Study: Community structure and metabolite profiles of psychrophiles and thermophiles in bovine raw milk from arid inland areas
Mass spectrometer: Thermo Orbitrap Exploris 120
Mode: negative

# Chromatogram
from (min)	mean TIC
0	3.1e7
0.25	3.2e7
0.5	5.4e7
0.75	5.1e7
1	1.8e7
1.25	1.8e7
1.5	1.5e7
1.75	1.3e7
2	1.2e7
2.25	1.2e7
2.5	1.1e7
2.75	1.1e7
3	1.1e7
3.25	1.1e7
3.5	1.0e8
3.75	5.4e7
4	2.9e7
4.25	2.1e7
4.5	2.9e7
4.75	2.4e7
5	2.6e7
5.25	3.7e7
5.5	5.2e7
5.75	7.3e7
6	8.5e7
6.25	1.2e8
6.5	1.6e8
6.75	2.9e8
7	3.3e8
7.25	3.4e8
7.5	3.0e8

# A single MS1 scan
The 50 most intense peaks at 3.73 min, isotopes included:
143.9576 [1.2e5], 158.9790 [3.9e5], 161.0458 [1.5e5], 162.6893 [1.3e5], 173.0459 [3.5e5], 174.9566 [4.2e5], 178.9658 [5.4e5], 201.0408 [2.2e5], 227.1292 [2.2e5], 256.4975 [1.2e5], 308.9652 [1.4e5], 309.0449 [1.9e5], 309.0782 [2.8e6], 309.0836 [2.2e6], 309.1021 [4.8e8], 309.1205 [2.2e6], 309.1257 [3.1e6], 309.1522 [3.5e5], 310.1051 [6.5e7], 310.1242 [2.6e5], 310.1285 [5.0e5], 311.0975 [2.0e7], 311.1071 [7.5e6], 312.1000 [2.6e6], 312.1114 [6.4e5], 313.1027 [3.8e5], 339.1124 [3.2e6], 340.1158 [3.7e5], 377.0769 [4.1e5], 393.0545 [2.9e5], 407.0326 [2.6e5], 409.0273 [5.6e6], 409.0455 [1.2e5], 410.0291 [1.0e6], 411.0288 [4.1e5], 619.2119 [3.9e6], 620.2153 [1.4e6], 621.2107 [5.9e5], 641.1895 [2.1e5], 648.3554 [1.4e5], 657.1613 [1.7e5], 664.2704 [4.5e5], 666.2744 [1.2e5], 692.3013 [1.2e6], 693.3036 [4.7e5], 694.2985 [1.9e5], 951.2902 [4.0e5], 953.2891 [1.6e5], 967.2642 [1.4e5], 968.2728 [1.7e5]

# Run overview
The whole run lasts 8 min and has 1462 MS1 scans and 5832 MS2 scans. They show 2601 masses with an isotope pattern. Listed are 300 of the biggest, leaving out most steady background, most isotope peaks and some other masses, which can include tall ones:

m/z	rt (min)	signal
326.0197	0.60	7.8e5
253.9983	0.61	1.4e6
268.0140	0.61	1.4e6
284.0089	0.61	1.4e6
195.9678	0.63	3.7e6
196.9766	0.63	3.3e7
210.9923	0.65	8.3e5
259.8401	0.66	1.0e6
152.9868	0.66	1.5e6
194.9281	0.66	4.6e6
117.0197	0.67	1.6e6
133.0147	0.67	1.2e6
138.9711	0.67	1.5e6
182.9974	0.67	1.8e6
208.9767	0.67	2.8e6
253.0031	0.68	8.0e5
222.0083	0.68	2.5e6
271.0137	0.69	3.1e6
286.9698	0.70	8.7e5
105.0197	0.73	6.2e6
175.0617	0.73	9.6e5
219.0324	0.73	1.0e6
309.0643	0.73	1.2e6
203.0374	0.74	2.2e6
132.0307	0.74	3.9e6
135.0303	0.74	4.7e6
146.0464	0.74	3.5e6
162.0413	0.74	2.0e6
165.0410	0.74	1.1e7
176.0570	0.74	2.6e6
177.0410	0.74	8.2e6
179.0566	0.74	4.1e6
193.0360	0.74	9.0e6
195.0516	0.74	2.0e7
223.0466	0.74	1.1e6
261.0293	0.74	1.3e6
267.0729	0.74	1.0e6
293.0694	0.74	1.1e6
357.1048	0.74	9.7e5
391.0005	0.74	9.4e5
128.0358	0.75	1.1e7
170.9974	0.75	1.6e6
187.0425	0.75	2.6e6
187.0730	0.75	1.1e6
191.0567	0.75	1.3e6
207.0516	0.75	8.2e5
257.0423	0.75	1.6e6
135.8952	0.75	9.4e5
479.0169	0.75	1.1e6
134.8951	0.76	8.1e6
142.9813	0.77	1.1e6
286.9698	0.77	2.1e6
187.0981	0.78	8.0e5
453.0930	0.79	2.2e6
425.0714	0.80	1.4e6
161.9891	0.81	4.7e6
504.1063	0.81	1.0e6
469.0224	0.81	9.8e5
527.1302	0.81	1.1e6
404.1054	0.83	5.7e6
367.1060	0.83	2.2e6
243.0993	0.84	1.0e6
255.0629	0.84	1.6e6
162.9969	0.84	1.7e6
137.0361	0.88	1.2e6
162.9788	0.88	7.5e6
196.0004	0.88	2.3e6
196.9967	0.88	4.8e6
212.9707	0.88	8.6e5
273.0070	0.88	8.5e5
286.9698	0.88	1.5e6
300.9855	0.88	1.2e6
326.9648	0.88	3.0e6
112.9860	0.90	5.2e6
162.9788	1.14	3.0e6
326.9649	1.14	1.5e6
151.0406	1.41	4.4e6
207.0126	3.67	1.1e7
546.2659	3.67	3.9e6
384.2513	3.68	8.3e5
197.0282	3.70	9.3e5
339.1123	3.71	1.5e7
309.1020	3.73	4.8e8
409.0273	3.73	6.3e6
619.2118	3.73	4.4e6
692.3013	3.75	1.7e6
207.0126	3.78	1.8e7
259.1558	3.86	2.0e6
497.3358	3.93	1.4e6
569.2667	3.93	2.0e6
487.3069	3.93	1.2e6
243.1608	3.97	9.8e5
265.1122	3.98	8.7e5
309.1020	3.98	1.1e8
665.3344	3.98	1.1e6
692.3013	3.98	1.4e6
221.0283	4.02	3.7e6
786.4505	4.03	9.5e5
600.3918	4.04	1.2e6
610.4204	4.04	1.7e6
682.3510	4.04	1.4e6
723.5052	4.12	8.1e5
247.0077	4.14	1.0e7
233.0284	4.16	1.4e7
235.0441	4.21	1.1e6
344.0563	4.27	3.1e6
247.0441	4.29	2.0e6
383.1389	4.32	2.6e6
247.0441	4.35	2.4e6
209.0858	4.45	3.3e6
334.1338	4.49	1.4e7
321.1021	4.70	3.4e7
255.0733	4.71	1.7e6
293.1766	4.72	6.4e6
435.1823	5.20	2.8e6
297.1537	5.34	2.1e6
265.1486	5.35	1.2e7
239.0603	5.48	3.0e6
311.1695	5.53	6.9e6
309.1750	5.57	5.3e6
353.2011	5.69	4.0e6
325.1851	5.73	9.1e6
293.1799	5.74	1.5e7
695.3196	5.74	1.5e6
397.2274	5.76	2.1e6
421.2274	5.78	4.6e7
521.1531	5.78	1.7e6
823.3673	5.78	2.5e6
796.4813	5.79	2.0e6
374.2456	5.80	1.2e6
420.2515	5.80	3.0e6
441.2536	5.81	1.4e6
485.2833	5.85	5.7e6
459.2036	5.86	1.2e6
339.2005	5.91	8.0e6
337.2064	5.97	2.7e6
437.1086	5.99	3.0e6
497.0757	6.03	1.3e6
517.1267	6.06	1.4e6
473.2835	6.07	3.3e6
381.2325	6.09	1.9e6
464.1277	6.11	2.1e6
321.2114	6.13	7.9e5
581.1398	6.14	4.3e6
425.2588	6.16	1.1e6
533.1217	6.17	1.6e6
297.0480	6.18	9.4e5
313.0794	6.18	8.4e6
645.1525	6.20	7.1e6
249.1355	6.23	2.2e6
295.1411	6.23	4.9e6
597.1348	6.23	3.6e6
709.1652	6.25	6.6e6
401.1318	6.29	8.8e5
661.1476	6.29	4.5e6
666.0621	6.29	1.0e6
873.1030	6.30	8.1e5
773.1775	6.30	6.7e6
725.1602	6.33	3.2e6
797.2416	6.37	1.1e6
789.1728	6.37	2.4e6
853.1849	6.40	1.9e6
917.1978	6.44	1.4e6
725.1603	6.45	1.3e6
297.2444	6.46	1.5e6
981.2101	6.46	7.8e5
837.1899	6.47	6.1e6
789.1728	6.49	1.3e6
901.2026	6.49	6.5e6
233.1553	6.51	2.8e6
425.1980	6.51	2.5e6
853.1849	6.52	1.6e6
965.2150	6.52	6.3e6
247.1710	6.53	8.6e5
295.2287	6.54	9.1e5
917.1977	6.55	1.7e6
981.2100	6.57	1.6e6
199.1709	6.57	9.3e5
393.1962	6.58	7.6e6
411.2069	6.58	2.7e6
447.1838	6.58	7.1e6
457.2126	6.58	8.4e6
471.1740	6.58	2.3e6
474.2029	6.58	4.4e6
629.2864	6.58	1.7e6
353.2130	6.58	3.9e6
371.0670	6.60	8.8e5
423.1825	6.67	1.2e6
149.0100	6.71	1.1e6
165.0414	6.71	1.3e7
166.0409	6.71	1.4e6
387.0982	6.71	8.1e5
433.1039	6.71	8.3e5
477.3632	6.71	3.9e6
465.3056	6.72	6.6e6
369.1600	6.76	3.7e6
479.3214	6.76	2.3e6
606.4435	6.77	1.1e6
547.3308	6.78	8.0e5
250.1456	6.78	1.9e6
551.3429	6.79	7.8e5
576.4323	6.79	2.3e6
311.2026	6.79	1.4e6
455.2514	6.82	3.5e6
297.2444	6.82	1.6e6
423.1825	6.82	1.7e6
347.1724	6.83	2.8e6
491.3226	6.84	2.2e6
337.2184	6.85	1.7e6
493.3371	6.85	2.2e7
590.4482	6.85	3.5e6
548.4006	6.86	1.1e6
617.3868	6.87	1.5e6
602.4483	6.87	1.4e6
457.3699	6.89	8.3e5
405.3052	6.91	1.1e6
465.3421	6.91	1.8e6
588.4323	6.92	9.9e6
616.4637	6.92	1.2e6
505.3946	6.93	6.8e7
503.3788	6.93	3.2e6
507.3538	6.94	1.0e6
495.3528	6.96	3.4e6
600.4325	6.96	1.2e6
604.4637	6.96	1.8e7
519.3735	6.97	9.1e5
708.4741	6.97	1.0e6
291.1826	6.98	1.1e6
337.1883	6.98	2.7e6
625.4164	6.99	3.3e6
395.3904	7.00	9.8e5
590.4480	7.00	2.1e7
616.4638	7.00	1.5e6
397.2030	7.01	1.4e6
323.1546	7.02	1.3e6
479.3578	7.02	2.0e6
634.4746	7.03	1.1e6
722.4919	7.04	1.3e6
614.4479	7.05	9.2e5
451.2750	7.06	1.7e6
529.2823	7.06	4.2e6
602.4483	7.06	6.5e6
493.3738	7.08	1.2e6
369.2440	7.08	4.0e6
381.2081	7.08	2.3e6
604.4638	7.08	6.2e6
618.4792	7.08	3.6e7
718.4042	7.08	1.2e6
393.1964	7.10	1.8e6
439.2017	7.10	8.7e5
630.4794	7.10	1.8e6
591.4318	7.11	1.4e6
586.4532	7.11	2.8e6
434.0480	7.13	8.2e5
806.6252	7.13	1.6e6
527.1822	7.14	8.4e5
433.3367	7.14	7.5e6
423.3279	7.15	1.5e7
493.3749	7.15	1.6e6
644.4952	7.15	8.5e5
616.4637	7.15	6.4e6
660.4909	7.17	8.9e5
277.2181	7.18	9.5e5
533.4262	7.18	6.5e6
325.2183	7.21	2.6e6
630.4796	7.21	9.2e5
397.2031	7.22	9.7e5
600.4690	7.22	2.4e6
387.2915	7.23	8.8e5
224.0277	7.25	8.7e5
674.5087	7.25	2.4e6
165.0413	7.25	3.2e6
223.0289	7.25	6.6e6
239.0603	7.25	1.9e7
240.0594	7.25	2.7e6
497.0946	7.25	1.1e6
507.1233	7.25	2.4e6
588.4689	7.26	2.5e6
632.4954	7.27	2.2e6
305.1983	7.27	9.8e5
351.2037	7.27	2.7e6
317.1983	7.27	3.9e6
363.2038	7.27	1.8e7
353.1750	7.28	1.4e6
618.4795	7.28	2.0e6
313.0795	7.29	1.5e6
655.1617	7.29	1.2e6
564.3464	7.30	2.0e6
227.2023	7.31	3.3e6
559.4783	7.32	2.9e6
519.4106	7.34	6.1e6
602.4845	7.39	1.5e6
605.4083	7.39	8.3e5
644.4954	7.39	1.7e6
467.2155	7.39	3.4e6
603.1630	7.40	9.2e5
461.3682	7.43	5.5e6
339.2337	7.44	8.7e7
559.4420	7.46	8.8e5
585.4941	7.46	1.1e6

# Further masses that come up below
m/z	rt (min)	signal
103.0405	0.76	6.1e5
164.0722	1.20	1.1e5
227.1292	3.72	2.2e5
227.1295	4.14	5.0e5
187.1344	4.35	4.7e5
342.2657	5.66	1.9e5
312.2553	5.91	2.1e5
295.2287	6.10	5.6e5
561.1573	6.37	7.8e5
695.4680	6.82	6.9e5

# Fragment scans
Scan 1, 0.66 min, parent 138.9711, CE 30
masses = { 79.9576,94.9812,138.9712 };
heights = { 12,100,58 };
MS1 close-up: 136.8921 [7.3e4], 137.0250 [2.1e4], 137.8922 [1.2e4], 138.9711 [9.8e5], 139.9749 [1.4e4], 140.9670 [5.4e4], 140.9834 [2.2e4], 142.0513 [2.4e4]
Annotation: Likely Sulfoacetic acid, O=C(O)CS(=O)(=O)O (C2H4O5S, [M-H]-). Confidence 0.79.
Peak formulas, by exact mass:
- 94.9812: CH3O3S- (CO2 lost)
- 138.9712: C2H3O5S- (precursor)
Possible structures for C2H4O5S [M-H]- (probability):
- 0.79 Sulfoacetic acid, O=C(O)CS(=O)(=O)O
- 0.21 other

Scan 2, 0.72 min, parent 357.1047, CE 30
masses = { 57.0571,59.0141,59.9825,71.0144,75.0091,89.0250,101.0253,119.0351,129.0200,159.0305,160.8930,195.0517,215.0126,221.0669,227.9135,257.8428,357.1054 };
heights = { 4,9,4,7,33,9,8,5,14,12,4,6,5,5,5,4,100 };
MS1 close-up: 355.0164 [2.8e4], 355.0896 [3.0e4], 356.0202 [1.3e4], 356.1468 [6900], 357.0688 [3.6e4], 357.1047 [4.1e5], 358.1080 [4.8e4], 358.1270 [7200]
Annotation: Tentatively Lactobionic acid, O=C(O)C(O)C(O)C(OC1OC(CO)C(O)C(O)C1O)C(O)CO or a related isomer (C12H22O12, [M-H]-). Confidence 0.50.
Peak formulas, by exact mass:
- 59.0141: C2H3O2-
- 71.0144: C3H3O2-
- 75.0091: C2H3O3-
- 89.0250: C3H5O3-
- 101.0253: C4H5O3-
- 119.0351: C4H7O4-
- 129.0200: C5H5O4-
- 159.0305: C6H7O5- (C6H14O7 lost)
- 195.0517: C6H11O7- (C6H10O5 lost)
- 221.0669: C8H13O7- (C4H8O5 lost)
- 357.1054: C12H21O12- (precursor)

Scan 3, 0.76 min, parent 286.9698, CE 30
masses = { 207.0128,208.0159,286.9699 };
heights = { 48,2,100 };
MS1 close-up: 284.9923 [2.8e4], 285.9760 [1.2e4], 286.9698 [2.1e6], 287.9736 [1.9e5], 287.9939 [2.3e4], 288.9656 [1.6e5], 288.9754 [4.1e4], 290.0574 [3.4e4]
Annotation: Tentatively Naphthalene-2,6-disulfonic acid, O=S(=O)(O)c1ccc2cc(S(=O)(=O)O)ccc2c1 or a related isomer (C10H8O6S2, [M-H]-). Confidence 0.51.
Peak formulas, by exact mass:
- 207.0128: C10H7O3S- (SO3 lost)
- 286.9699: C10H7O6S2- (precursor)
Possible structures for C10H8O6S2 [M-H]- (probability):
- 0.15 Naphthalene-2,6-disulfonic acid, O=S(=O)(O)c1ccc2cc(S(=O)(=O)O)ccc2c1
- 0.10 1,5-naphthalenedisulfonic acid, O=S(=O)(O)c1cccc2c(S(=O)(=O)O)cccc12
- 0.08 naphthalene-2,7-disulfonic acid, O=S(=O)(O)c1ccc2ccc(S(=O)(=O)O)cc2c1
- 0.05 naphthalene-1,6-disulfonic acid, O=S(=O)(O)c1ccc2c(S(=O)(=O)O)cccc2c1
- 0.62 other

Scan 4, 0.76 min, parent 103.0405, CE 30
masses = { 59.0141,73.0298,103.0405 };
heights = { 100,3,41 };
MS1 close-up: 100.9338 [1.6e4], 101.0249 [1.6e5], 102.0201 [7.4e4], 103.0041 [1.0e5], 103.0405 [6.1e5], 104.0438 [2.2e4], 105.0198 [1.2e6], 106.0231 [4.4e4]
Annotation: [M-H]- of C4H8O3; best candidate, uncertain: 3-hydroxybutyric acid, CC(O)CC(=O)O. Confidence 0.66.
Peak formulas, by exact mass:
- 59.0141: C2H3O2- (C2H4O lost)
- 103.0405: C4H7O3- (precursor)
Possible structures for C4H8O3 [M-H]- (probability):
- 0.66 3-hydroxybutyric acid, CC(O)CC(=O)O
- 0.10 1,3-Dihydroxybutan-2-one, CC(O)C(=O)CO
- 0.24 other

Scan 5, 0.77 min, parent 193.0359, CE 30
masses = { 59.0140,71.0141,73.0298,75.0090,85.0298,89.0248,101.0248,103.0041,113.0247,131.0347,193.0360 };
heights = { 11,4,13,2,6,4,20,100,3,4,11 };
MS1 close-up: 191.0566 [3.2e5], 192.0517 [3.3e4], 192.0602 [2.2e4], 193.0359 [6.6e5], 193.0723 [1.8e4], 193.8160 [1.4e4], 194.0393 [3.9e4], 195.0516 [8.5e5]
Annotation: Formula C6H10O7, ion [M-H]-. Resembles sorbosonic acid (O=C(O)C(=O)C(O)C(O)C(O)CO) but not peak for peak; possibly an isomer.
Peak formulas, by exact mass:
- 59.0140: C2H3O2- (C4H6O5 lost)
- 71.0141: C3H3O2- (C3H6O5 lost)
- 85.0298: C4H5O2- (C2H4O5 lost)
- 89.0248: C3H5O3- (C3H4O4 lost)
- 103.0041: C3H3O4- (C3H6O3 lost)
- 193.0360: C6H9O7- (precursor)

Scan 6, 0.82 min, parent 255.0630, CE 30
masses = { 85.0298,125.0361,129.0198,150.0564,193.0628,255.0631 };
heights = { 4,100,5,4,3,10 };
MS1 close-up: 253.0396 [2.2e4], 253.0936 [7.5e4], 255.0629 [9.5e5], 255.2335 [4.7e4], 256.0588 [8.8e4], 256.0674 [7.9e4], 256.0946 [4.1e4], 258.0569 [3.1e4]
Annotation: Tentatively Cc1cn(C2CC(O)C(C(=O)O)O2)c(=O)[nH]c1=O or a related isomer (C10H12N2O6, [M-H]-). Confidence 0.51.
Peak formulas, by exact mass:
- 125.0361: C5H5N2O2- (C5H6O4 lost)
- 129.0198: C5H5O4- (C5H6N2O2 lost)
- 255.0631: C10H11N2O6- (precursor)
Possible structures for C10H12N2O6 [M-H]- (probability):
- 0.36 Cc1cn(C2CC(O)C(C(=O)O)O2)c(=O)[nH]c1=O
- 0.11 Cc1cn(C2CC3OOOCC3O2)c(=O)[nH]c1=O
- 0.06 Cc1cn(C2OC(CO)=C(O)C2O)c(=O)[nH]c1=O
- 0.47 other

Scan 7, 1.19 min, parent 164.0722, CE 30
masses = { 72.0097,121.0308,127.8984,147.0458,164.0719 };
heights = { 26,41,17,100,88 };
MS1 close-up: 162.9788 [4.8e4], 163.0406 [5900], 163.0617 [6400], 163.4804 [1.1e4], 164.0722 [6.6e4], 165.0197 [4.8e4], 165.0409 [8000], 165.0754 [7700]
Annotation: Best structure, with high confidence: Phenylalanine, NC(Cc1ccccc1)C(=O)O (C9H11NO2, [M-H]-). Confidence 0.94.
Peak formulas, by exact mass:
- 72.0097: C2H2NO2- (C7H8 lost)
- 121.0308: C7H5O2- (C2H5N lost)
- 147.0458: C9H7O2- (NH3 lost)
- 164.0719: C9H10NO2- (precursor)
Possible structures for C9H11NO2 [M-H]- (probability):
- 0.94 Phenylalanine, NC(Cc1ccccc1)C(=O)O
- 0.06 other

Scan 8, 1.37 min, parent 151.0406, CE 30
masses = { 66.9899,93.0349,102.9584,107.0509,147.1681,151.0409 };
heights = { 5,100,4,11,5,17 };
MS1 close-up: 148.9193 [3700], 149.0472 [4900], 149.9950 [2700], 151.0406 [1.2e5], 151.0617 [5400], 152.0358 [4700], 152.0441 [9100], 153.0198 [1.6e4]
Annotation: Likely Phenoxyacetic acid, O=C(O)COc1ccccc1 (C8H8O3, [M-H]-). Confidence 0.81. Likely class: Benzene and substituted derivatives.
Peak formulas, by exact mass:
- 93.0349: C6H5O- from *Oc1ccccc1
- 107.0509: C7H7O- (CO2 lost)
- 151.0409: C8H7O3- (precursor)
Possible structures for C8H8O3 [M-H]- (probability):
- 0.81 Phenoxyacetic acid, O=C(O)COc1ccccc1
- 0.19 other

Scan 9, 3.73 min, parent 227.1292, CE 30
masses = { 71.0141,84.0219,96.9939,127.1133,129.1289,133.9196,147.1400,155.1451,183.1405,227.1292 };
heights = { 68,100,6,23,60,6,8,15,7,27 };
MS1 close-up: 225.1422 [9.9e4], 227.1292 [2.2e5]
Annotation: [M-H]- of C12H20O4; best candidate, uncertain: 4-(2-ethylhexoxy)-4-oxobut-2-enoic acid, CCCCC(CC)COC(=O)C=CC(=O)O. Confidence 0.52.
Peak formulas, by exact mass:
- 71.0141: C3H3O2- (C9H16O2 lost)
- 96.9939: C4HO3- (C8H18O lost)
- 127.1133: C8H15O- (C4H4O3 lost)
- 129.1289: C8H17O- (C4H2O3 lost)
- 155.1451: C10H19O- (C2O3 lost)
- 183.1405: C11H19O2- (CO2 lost)
- 227.1292: C12H19O4- (precursor)
Possible structures for C12H20O4 [M-H]- (probability):
- 0.52 4-(2-ethylhexoxy)-4-oxobut-2-enoic acid, CCCCC(CC)COC(=O)C=CC(=O)O
- 0.07 4-octoxy-4-oxobut-2-enoic acid, CCCCCCCCOC(=O)C=CC(=O)O
- 0.04 4-(3-methyl-2-propan-2-ylbutoxy)-4-oxobut-2-enoic acid, CC(C)C(COC(=O)C=CC(=O)O)C(C)C
- 0.04 4-oxo-4-(2,4,4-trimethylpentoxy)but-2-enoic acid, CC(COC(=O)C=CC(=O)O)CC(C)(C)C
- 0.04 4-oxo-4-(2,3,4-trimethylpentoxy)but-2-enoic acid, CC(C)C(C)C(C)COC(=O)C=CC(=O)O
- 0.29 other

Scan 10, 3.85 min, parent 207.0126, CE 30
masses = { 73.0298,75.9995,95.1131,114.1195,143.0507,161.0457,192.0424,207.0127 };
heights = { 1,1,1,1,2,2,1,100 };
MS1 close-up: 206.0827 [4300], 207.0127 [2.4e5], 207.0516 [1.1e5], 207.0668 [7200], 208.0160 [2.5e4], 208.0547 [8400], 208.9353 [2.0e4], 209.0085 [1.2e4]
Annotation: [M-H]- of C10H8O3S; best candidate, uncertain: 2-Naphthalenesulfonic acid, O=S(=O)(O)c1ccc2ccccc2c1.

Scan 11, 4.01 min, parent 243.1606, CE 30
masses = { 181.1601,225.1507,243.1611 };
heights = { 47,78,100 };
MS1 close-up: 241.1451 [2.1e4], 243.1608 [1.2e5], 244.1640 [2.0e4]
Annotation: [M-H]- of C13H24O4; probably Brassylic acid, O=C(O)CCCCCCCCCCCC(=O)O or a near isomer. Confidence 0.86. Likely class: Fatty Acyls.
Peak formulas, by exact mass:
- 181.1601: C12H21O- (CH2O3 lost)
- 225.1507: C13H21O3- (H2O lost)
- 243.1611: C13H23O4- (precursor)

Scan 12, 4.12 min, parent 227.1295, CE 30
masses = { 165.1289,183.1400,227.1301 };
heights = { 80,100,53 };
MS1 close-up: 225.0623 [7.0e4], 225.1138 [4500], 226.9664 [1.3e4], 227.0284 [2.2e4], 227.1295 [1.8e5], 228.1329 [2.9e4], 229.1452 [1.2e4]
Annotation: A weak lead: FA 12:2;O2, C12H20O4, [M-H]-. Confidence 0.56.
Peak formulas, by exact mass:
- 165.1289: C11H17O- (CH2O3 lost)
- 183.1400: C11H19O2- (CO2 lost)
- 227.1301: C12H19O4- (precursor)

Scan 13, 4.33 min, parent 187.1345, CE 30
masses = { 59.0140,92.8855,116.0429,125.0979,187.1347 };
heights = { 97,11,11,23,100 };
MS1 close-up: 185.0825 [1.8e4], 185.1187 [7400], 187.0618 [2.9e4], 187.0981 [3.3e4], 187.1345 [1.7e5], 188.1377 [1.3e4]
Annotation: Tentatively 3-Hydroxydecanoic acid, CCCCCCCC(O)CC(=O)O or a related isomer (C10H20O3, [M-H]-). Confidence 0.53.
Peak formulas, by exact mass:
- 59.0140: C2H3O2- (C8H16O lost)
- 125.0979: C8H13O- (C2H6O2 lost)
- 187.1347: C10H19O3- (precursor)
Possible structures for C10H20O3 [M-H]- (probability):
- 0.43 3-Hydroxydecanoic acid, CCCCCCCC(O)CC(=O)O
- 0.57 other

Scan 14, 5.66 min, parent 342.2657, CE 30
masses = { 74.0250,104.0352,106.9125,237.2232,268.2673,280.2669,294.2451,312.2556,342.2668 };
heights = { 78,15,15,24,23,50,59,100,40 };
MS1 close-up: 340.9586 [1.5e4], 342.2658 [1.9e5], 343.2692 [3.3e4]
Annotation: [M-H]- of C19H37NO4; probably Ser-C16:0, CCCCCCCCCCCCCCCC(=O)NC(CO)C(=O)O or a near isomer. Confidence 0.86. Likely class: Carboxylic acids and derivatives.
Peak formulas, by exact mass:
- 74.0250: C2H4NO2-
- 104.0352: C3H6NO3-
- 237.2232: C16H29O- (C3H7NO3 lost)
- 280.2669: C18H34NO- (CH2O3 lost)
- 294.2451: C18H32NO2- (CH4O2 lost)
- 312.2556: C18H34NO3- (CH2O lost)
- 342.2668: C19H36NO4- (precursor)

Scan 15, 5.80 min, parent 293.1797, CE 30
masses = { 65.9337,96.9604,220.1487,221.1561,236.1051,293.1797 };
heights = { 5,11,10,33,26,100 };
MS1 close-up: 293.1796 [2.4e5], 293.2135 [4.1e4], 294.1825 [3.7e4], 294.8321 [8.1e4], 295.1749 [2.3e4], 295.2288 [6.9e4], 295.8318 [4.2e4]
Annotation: [M-H]- of C14H30O4S; probably Myristyl sulfate, CCCCCCCCCCCCCCOS(=O)(=O)O or a near isomer. Confidence 0.80.
Peak formulas, by exact mass:
- 96.9604: HO4S- (C14H28 lost)
- 221.1561: C14H21O2-
- 293.1797: C14H29O4S- (precursor)

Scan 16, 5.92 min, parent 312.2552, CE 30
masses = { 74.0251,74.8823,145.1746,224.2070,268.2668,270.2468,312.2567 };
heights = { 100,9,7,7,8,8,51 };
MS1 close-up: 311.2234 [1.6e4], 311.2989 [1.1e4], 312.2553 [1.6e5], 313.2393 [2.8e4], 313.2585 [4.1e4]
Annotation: Tentatively N-palmitoylglycine, CCCCCCCCCCCCCCCC(=O)NCC(=O)O or a related isomer (C18H35NO3, [M-H]-). Confidence 0.61.
Peak formulas, by exact mass:
- 74.0251: C2H4NO2-
- 268.2668: C17H34NO- (CO2 lost)
- 312.2567: C18H34NO3- (precursor)

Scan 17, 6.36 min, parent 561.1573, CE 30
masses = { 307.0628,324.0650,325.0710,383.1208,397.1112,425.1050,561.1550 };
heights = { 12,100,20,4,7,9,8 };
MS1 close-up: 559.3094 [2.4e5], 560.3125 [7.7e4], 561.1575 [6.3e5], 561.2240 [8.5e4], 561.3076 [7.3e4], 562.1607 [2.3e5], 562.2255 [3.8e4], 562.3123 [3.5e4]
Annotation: Tentatively Vialinin A, O=C(Cc1ccccc1)Oc1c(OC(=O)Cc2ccccc2)c(-c2ccc(O)cc2)c(O)c(O)c1-c1ccc(O)cc1 or a related isomer (C34H26O8, [M-H]-). Confidence 0.52. Likely class: Benzene and substituted derivatives.
Peak formulas, by exact mass:
- 307.0628: C18H11O5-
- 324.0650: C18H12O6-•
- 397.1112: C25H17O5- (C9H8O3 lost)
- 425.1050: C26H17O6- (C8H8O2 lost)
- 561.1550: C34H25O8- (precursor)
Possible structures for C34H26O8 [M-H]- (probability):
- 0.37 Vialinin A, O=C(Cc1ccccc1)Oc1c(OC(=O)Cc2ccccc2)c(-c2ccc(O)cc2)c(O)c(O)c1-c1ccc(O)cc1
- 0.09 Ganbajunin E, O=C(Cc1ccccc1)Oc1c(O)c(-c2ccc(O)cc2)c(OC(=O)Cc2ccccc2)c(O)c1-c1ccc(O)cc1
- 0.07 O=C(Cc1ccccc1)Oc1c(O)c(-c2ccc(O)cc2)c(O)c(OC(=O)Cc2ccccc2)c1-c1ccc(O)cc1
- 0.47 other

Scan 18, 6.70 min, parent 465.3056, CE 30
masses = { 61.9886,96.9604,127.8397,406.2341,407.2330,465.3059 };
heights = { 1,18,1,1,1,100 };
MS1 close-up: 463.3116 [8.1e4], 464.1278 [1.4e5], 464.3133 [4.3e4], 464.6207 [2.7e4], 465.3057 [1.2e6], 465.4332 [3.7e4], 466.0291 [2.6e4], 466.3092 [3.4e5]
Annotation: Tentatively cholesterol sulfate, CC(C)CCCC(C)C1CCC2C3CC=C4CC(OS(=O)(=O)O)CCC4(C)C3CCC12C or a related isomer (C27H46O4S, [M-H]-). Confidence 0.53.
Peak formulas, by exact mass:
- 96.9604: HO4S-
- 465.3059: C27H45O4S- (precursor)
Possible structures for C27H46O4S [M-H]- (probability):
- 0.43 cholesterol sulfate, CC(C)CCCC(C)C1CCC2C3CC=C4CC(OS(=O)(=O)O)CCC4(C)C3CCC12C
- 0.09 CC(CCC(C)(C)C)C1CCC2C3CC=C4CC(OS(=O)(=O)O)CCC4(C)C3CCC12C
- 0.07 CC(C)CCCC(C)C1CC2C3CC=C4CC(OS(=O)(=O)O)CCC4(C)C3CCC2(C)C1
- 0.06 CC(C)CCCC(C)C1CCC2C3CC=C4CCCC(OS(=O)(=O)O)C4(C)C3CCC12C
- 0.03 CCCCCCCCC1CCC2C3CC=C4CC(OS(=O)(=O)O)CCC4(C)C3CCC12C
- 0.32 other

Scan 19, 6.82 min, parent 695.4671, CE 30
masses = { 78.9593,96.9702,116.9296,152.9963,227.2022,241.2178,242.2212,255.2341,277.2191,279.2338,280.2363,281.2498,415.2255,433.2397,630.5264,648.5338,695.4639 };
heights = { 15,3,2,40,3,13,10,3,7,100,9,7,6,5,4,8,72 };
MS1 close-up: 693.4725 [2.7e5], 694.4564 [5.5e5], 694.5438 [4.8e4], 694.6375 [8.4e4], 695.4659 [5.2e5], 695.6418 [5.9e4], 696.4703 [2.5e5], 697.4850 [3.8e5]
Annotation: PA 18:2_18:2, C39H69O8P, [M-H]-; phosphatidic acid by its class-specific fragments. Chain lengths come from the fragments; sn-positions and double-bond positions are open.
Peak formulas, by exact mass:
- 78.9593: O3P-
- 152.9963: C3H6O5P-
- 241.2178: C15H29O2-
- 277.2191: C18H29O2-
- 279.2338: C18H31O2-
- 281.2498: C18H33O2-
- 415.2255: C21H36O6P-
- 433.2397: C21H38O7P-
- 695.4639: C39H68O8P- (precursor)

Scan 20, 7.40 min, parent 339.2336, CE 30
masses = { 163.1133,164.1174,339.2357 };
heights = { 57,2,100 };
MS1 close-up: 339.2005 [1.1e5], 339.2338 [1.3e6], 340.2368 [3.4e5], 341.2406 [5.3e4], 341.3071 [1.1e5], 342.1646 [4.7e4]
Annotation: Likely 2,2`-Methylenebis(6-tert-butyl-p-cresol), Cc1cc(Cc2cc(C)cc(C(C)(C)C)c2O)c(O)c(C(C)(C)C)c1 (C23H32O2, [M-H]-). Confidence 0.88.
Peak formulas, by exact mass:
- 163.1133: C11H15O- from *c1cc(C)cc(C(C)(C)C)c1O
- 339.2357: C23H31O2- (precursor)
Possible structures for C23H32O2 [M-H]- (probability):
- 0.88 2,2`-Methylenebis(6-tert-butyl-p-cresol), Cc1cc(Cc2cc(C)cc(C(C)(C)C)c2O)c(O)c(C(C)(C)C)c1
- 0.12 other

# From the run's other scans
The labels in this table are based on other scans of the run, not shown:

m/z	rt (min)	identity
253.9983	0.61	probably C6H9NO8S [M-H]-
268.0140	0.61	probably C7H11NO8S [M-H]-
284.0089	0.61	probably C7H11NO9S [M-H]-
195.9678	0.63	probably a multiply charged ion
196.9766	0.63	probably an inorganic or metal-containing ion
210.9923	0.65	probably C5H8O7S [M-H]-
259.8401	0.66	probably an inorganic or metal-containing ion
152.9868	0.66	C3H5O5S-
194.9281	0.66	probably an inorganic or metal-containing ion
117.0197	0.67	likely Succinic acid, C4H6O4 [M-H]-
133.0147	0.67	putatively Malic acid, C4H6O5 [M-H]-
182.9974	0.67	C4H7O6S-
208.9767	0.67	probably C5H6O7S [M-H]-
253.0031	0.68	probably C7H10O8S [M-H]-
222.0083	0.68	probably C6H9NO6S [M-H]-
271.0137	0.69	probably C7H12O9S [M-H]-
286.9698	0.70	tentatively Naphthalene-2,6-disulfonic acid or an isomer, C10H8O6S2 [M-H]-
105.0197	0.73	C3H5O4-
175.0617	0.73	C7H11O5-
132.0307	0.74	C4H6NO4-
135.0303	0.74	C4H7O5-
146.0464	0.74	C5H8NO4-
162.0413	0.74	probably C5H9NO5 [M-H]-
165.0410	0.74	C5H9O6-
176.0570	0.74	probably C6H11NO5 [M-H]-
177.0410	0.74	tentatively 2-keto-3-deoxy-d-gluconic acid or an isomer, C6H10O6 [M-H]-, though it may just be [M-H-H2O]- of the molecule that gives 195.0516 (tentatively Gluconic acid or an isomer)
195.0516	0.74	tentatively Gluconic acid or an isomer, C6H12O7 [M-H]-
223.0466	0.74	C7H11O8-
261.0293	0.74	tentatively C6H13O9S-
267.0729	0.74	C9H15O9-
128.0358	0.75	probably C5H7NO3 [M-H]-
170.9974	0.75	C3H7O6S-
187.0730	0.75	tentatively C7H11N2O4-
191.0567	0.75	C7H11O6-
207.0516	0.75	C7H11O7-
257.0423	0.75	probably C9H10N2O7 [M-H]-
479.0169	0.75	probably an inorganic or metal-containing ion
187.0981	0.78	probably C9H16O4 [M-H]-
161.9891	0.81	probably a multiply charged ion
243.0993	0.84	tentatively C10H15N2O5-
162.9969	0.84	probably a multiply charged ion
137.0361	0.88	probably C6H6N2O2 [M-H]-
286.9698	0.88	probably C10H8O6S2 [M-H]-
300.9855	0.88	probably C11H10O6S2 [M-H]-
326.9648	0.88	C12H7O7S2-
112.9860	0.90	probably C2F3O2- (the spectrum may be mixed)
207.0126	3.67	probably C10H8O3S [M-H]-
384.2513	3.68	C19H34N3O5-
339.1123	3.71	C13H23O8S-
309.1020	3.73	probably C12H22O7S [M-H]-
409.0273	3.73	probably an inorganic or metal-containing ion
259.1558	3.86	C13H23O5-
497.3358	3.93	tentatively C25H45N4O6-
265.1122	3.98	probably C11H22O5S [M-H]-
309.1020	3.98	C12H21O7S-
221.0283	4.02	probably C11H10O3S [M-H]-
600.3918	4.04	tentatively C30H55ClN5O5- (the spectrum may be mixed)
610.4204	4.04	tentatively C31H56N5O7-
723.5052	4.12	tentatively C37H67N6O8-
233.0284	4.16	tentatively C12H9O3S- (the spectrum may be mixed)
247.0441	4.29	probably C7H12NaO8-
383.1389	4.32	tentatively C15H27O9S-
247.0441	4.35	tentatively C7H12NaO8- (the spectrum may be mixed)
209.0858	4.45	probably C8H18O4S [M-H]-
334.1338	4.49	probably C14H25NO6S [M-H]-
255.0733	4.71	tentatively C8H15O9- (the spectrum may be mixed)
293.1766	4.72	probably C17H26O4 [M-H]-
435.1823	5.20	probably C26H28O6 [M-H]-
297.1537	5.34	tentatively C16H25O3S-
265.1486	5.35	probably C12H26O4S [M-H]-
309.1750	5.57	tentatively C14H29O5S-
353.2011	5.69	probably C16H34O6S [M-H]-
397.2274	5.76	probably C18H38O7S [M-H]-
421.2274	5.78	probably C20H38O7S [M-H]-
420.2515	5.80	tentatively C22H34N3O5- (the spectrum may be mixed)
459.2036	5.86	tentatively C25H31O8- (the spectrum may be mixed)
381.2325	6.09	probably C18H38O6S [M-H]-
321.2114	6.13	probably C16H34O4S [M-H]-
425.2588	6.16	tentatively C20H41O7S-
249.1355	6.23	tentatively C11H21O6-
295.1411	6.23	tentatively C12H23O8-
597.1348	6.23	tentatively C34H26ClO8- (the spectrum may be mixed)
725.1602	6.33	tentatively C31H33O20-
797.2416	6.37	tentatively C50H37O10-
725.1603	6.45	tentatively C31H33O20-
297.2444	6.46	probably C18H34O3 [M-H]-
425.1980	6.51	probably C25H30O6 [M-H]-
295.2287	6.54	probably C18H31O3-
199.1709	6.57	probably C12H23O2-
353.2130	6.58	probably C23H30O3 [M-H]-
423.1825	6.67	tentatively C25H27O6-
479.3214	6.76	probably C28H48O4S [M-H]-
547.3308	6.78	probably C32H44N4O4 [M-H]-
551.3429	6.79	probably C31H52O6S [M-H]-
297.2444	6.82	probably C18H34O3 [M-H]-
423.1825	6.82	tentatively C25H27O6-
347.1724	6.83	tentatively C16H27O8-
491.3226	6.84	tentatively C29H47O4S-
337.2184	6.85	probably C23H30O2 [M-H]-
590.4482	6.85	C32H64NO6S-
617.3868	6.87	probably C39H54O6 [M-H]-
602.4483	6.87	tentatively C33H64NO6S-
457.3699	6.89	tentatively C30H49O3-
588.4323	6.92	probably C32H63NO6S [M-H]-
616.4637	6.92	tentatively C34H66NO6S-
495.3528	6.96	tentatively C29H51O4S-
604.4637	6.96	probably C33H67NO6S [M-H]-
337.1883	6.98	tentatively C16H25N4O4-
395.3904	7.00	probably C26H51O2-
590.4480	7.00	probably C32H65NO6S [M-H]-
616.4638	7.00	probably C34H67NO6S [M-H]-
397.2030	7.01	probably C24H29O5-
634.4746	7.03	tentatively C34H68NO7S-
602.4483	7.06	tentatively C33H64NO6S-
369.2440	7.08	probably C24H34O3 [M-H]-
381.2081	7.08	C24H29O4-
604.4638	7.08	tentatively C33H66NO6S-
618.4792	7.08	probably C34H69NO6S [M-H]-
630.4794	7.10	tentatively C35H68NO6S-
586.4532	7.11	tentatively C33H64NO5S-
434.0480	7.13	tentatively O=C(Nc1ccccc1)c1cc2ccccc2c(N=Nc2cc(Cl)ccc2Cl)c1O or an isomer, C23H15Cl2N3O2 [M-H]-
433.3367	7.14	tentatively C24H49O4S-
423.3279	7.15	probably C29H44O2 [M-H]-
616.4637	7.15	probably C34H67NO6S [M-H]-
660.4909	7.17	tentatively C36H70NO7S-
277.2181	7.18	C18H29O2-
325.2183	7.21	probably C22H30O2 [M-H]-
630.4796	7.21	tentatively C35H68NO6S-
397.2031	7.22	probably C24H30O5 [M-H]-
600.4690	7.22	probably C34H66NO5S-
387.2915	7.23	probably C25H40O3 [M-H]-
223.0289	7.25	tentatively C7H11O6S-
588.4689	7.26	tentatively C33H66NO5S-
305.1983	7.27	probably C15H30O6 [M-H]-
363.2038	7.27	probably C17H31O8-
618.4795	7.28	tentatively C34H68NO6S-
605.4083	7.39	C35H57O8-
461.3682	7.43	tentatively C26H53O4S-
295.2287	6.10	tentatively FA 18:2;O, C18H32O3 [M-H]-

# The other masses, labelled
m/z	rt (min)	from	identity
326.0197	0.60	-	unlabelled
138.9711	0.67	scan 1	likely Sulfoacetic acid, C2H4O5S [M-H]-
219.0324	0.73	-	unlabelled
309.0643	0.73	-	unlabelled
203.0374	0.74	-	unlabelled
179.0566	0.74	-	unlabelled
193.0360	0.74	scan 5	tentatively sorbosonic acid or an isomer, C6H10O7 [M-H]-
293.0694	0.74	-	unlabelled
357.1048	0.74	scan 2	tentatively Lactobionic acid or an isomer, C12H22O12 [M-H]-
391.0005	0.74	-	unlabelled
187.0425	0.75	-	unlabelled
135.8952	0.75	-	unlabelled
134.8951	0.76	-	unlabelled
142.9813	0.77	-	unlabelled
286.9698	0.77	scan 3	tentatively Naphthalene-2,6-disulfonic acid or an isomer, C10H8O6S2 [M-H]-
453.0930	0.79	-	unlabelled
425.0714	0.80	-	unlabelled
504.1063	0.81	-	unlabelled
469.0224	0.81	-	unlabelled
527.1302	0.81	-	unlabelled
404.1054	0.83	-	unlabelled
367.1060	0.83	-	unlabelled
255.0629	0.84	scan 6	tentatively Cc1cn(C2CC(O)C(C(=O)O)O2)c(=O)[nH]c1=O or an isomer, C10H12N2O6 [M-H]-
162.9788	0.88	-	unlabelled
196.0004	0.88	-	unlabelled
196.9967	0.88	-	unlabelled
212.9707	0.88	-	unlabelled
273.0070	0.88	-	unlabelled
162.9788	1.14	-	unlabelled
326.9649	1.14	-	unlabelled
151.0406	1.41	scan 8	likely Phenoxyacetic acid, C8H8O3 [M-H]-
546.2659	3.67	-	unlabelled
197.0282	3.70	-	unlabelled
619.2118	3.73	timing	probably [2M-H]- of the molecule that gives 309.1020 (C12H22O7S)
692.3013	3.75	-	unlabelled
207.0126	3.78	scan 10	tentatively 2-Naphthalenesulfonic acid, C10H8O3S [M-H]-, usually a lab contaminant
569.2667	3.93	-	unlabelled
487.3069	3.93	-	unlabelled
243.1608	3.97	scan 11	likely Brassylic acid or an isomer, C13H24O4 [M-H]-, usually a lab contaminant
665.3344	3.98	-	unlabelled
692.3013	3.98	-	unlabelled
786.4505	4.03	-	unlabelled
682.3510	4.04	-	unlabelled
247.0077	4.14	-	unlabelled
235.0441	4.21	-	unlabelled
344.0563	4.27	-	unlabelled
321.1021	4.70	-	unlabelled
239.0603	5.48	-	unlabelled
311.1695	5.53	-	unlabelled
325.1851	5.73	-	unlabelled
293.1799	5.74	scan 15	likely Myristyl sulfate or an isomer, C14H30O4S [M-H]-, usually a lab contaminant
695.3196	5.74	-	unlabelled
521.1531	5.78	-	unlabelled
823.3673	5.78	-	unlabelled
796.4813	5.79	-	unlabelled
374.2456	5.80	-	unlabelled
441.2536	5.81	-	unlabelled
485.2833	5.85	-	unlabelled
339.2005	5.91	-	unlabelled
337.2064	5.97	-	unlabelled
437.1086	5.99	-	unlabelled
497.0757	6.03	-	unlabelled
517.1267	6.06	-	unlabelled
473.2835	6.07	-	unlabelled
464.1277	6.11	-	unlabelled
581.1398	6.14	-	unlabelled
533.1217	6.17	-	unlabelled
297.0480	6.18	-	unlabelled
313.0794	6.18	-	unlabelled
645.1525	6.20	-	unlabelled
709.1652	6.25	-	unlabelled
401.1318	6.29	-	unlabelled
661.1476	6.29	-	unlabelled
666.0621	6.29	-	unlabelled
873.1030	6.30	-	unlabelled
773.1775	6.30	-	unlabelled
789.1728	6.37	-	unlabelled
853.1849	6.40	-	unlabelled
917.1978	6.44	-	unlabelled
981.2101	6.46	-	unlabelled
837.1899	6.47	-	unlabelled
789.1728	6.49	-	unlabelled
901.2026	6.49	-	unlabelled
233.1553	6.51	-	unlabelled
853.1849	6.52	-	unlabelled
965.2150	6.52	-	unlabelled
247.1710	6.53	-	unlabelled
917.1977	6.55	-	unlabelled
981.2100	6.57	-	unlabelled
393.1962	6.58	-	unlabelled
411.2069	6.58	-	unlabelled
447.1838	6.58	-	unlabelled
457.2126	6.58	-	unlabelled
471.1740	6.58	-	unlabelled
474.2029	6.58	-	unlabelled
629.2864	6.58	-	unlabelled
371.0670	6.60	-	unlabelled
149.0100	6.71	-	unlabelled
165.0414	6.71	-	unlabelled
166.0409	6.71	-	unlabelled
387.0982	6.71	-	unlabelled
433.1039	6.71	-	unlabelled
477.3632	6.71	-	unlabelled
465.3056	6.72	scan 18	tentatively cholesterol sulfate or an isomer, C27H46O4S [M-H]-
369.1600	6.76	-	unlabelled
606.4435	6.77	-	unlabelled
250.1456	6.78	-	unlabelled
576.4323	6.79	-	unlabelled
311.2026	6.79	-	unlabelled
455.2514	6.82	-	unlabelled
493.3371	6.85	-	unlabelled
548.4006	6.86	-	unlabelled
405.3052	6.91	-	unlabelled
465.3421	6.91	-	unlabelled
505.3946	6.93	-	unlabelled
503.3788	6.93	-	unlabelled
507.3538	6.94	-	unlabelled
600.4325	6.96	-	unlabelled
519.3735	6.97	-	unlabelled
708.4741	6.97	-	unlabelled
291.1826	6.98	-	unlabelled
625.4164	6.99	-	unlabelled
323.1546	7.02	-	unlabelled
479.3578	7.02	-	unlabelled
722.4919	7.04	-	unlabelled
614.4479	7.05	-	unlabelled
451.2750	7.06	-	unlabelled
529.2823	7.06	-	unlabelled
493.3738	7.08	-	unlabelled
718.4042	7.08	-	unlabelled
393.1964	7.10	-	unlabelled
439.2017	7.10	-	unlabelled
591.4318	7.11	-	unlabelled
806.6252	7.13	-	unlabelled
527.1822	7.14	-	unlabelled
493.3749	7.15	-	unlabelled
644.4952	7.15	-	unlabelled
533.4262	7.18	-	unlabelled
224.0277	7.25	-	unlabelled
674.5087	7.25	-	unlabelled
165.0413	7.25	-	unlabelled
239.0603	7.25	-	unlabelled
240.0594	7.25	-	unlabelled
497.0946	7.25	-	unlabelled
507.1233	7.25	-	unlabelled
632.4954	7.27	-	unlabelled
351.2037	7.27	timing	probably [M+HCOO]- of the molecule that gives 305.1983 (C15H30O6)
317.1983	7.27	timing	probably [M-H]- of the molecule that gives 363.2038 (C16H30O6)
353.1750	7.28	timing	probably [M+Cl]- of the molecule that gives 363.2038 (C16H30O6)
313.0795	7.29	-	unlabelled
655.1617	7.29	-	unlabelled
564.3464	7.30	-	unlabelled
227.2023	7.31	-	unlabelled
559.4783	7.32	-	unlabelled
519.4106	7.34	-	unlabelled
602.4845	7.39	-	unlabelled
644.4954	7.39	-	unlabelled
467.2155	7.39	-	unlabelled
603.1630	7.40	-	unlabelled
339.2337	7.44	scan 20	likely 2,2`-Methylenebis(6-tert-butyl-p-cresol), C23H32O2 [M-H]-, usually a lab contaminant
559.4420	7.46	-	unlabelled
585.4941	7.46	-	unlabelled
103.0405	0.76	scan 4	tentatively 3-hydroxybutyric acid, C4H8O3 [M-H]-
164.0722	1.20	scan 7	Phenylalanine, C9H11NO2 [M-H]-
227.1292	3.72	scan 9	tentatively 4-(2-ethylhexoxy)-4-oxobut-2-enoic acid, C12H20O4 [M-H]-
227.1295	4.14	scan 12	tentatively FA 12:2;O2, C12H20O4 [M-H]-
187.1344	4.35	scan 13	tentatively 3-Hydroxydecanoic acid or an isomer, C10H20O3 [M-H]-
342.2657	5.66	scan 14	likely Ser-C16:0 or an isomer, C19H37NO4 [M-H]-
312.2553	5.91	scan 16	tentatively N-palmitoylglycine or an isomer, C18H35NO3 [M-H]-
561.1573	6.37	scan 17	tentatively Vialinin A or an isomer, C34H26O8 [M-H]-
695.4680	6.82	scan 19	PA 18:2_18:2, C39H69O8P [M-H]-

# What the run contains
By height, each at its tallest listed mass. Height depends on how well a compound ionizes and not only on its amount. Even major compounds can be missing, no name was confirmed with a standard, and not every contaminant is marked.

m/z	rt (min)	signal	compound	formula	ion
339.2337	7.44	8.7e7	likely 2,2`-Methylenebis(6-tert-butyl-p-cresol), usually a lab contaminant	C23H32O2	[M-H]-
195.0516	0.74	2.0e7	tentatively Gluconic acid or an isomer	C6H12O7	[M-H]-
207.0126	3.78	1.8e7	tentatively 2-Naphthalenesulfonic acid, usually a lab contaminant	C10H8O3S	[M-H]-
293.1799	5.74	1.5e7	likely Myristyl sulfate or an isomer, usually a lab contaminant	C14H30O4S	[M-H]-
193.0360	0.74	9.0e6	tentatively sorbosonic acid or an isomer	C6H10O7	[M-H]-
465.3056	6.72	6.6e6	tentatively cholesterol sulfate or an isomer	C27H46O4S	[M-H]-
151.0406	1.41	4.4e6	likely Phenoxyacetic acid	C8H8O3	[M-H]-
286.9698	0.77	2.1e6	tentatively Naphthalene-2,6-disulfonic acid or an isomer	C10H8O6S2	[M-H]-
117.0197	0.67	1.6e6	likely Succinic acid	C4H6O4	[M-H]-
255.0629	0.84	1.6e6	tentatively Cc1cn(C2CC(O)C(C(=O)O)O2)c(=O)[nH]c1=O or an isomer	C10H12N2O6	[M-H]-
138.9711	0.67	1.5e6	likely Sulfoacetic acid	C2H4O5S	[M-H]-
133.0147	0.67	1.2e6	putatively Malic acid	C4H6O5	[M-H]-
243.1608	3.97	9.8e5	likely Brassylic acid or an isomer, usually a lab contaminant	C13H24O4	[M-H]-
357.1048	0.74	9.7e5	tentatively Lactobionic acid or an isomer	C12H22O12	[M-H]-
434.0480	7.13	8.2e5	tentatively O=C(Nc1ccccc1)c1cc2ccccc2c(N=Nc2cc(Cl)ccc2Cl)c1O or an isomer	C23H15Cl2N3O2	[M-H]-
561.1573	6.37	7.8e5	tentatively Vialinin A or an isomer	C34H26O8	[M-H]-
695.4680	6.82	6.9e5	PA 18:2_18:2	C39H69O8P	[M-H]-
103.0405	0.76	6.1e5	tentatively 3-hydroxybutyric acid	C4H8O3	[M-H]-
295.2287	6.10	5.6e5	tentatively FA 18:2;O	C18H32O3	[M-H]-
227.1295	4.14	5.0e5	tentatively FA 12:2;O2	C12H20O4	[M-H]-
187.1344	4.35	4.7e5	tentatively 3-Hydroxydecanoic acid or an isomer	C10H20O3	[M-H]-
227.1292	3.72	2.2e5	tentatively 4-(2-ethylhexoxy)-4-oxobut-2-enoic acid	C12H20O4	[M-H]-
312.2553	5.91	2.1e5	tentatively N-palmitoylglycine or an isomer	C18H35NO3	[M-H]-
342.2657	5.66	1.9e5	likely Ser-C16:0 or an isomer	C19H37NO4	[M-H]-
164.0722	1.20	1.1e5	Phenylalanine	C9H11NO2	[M-H]-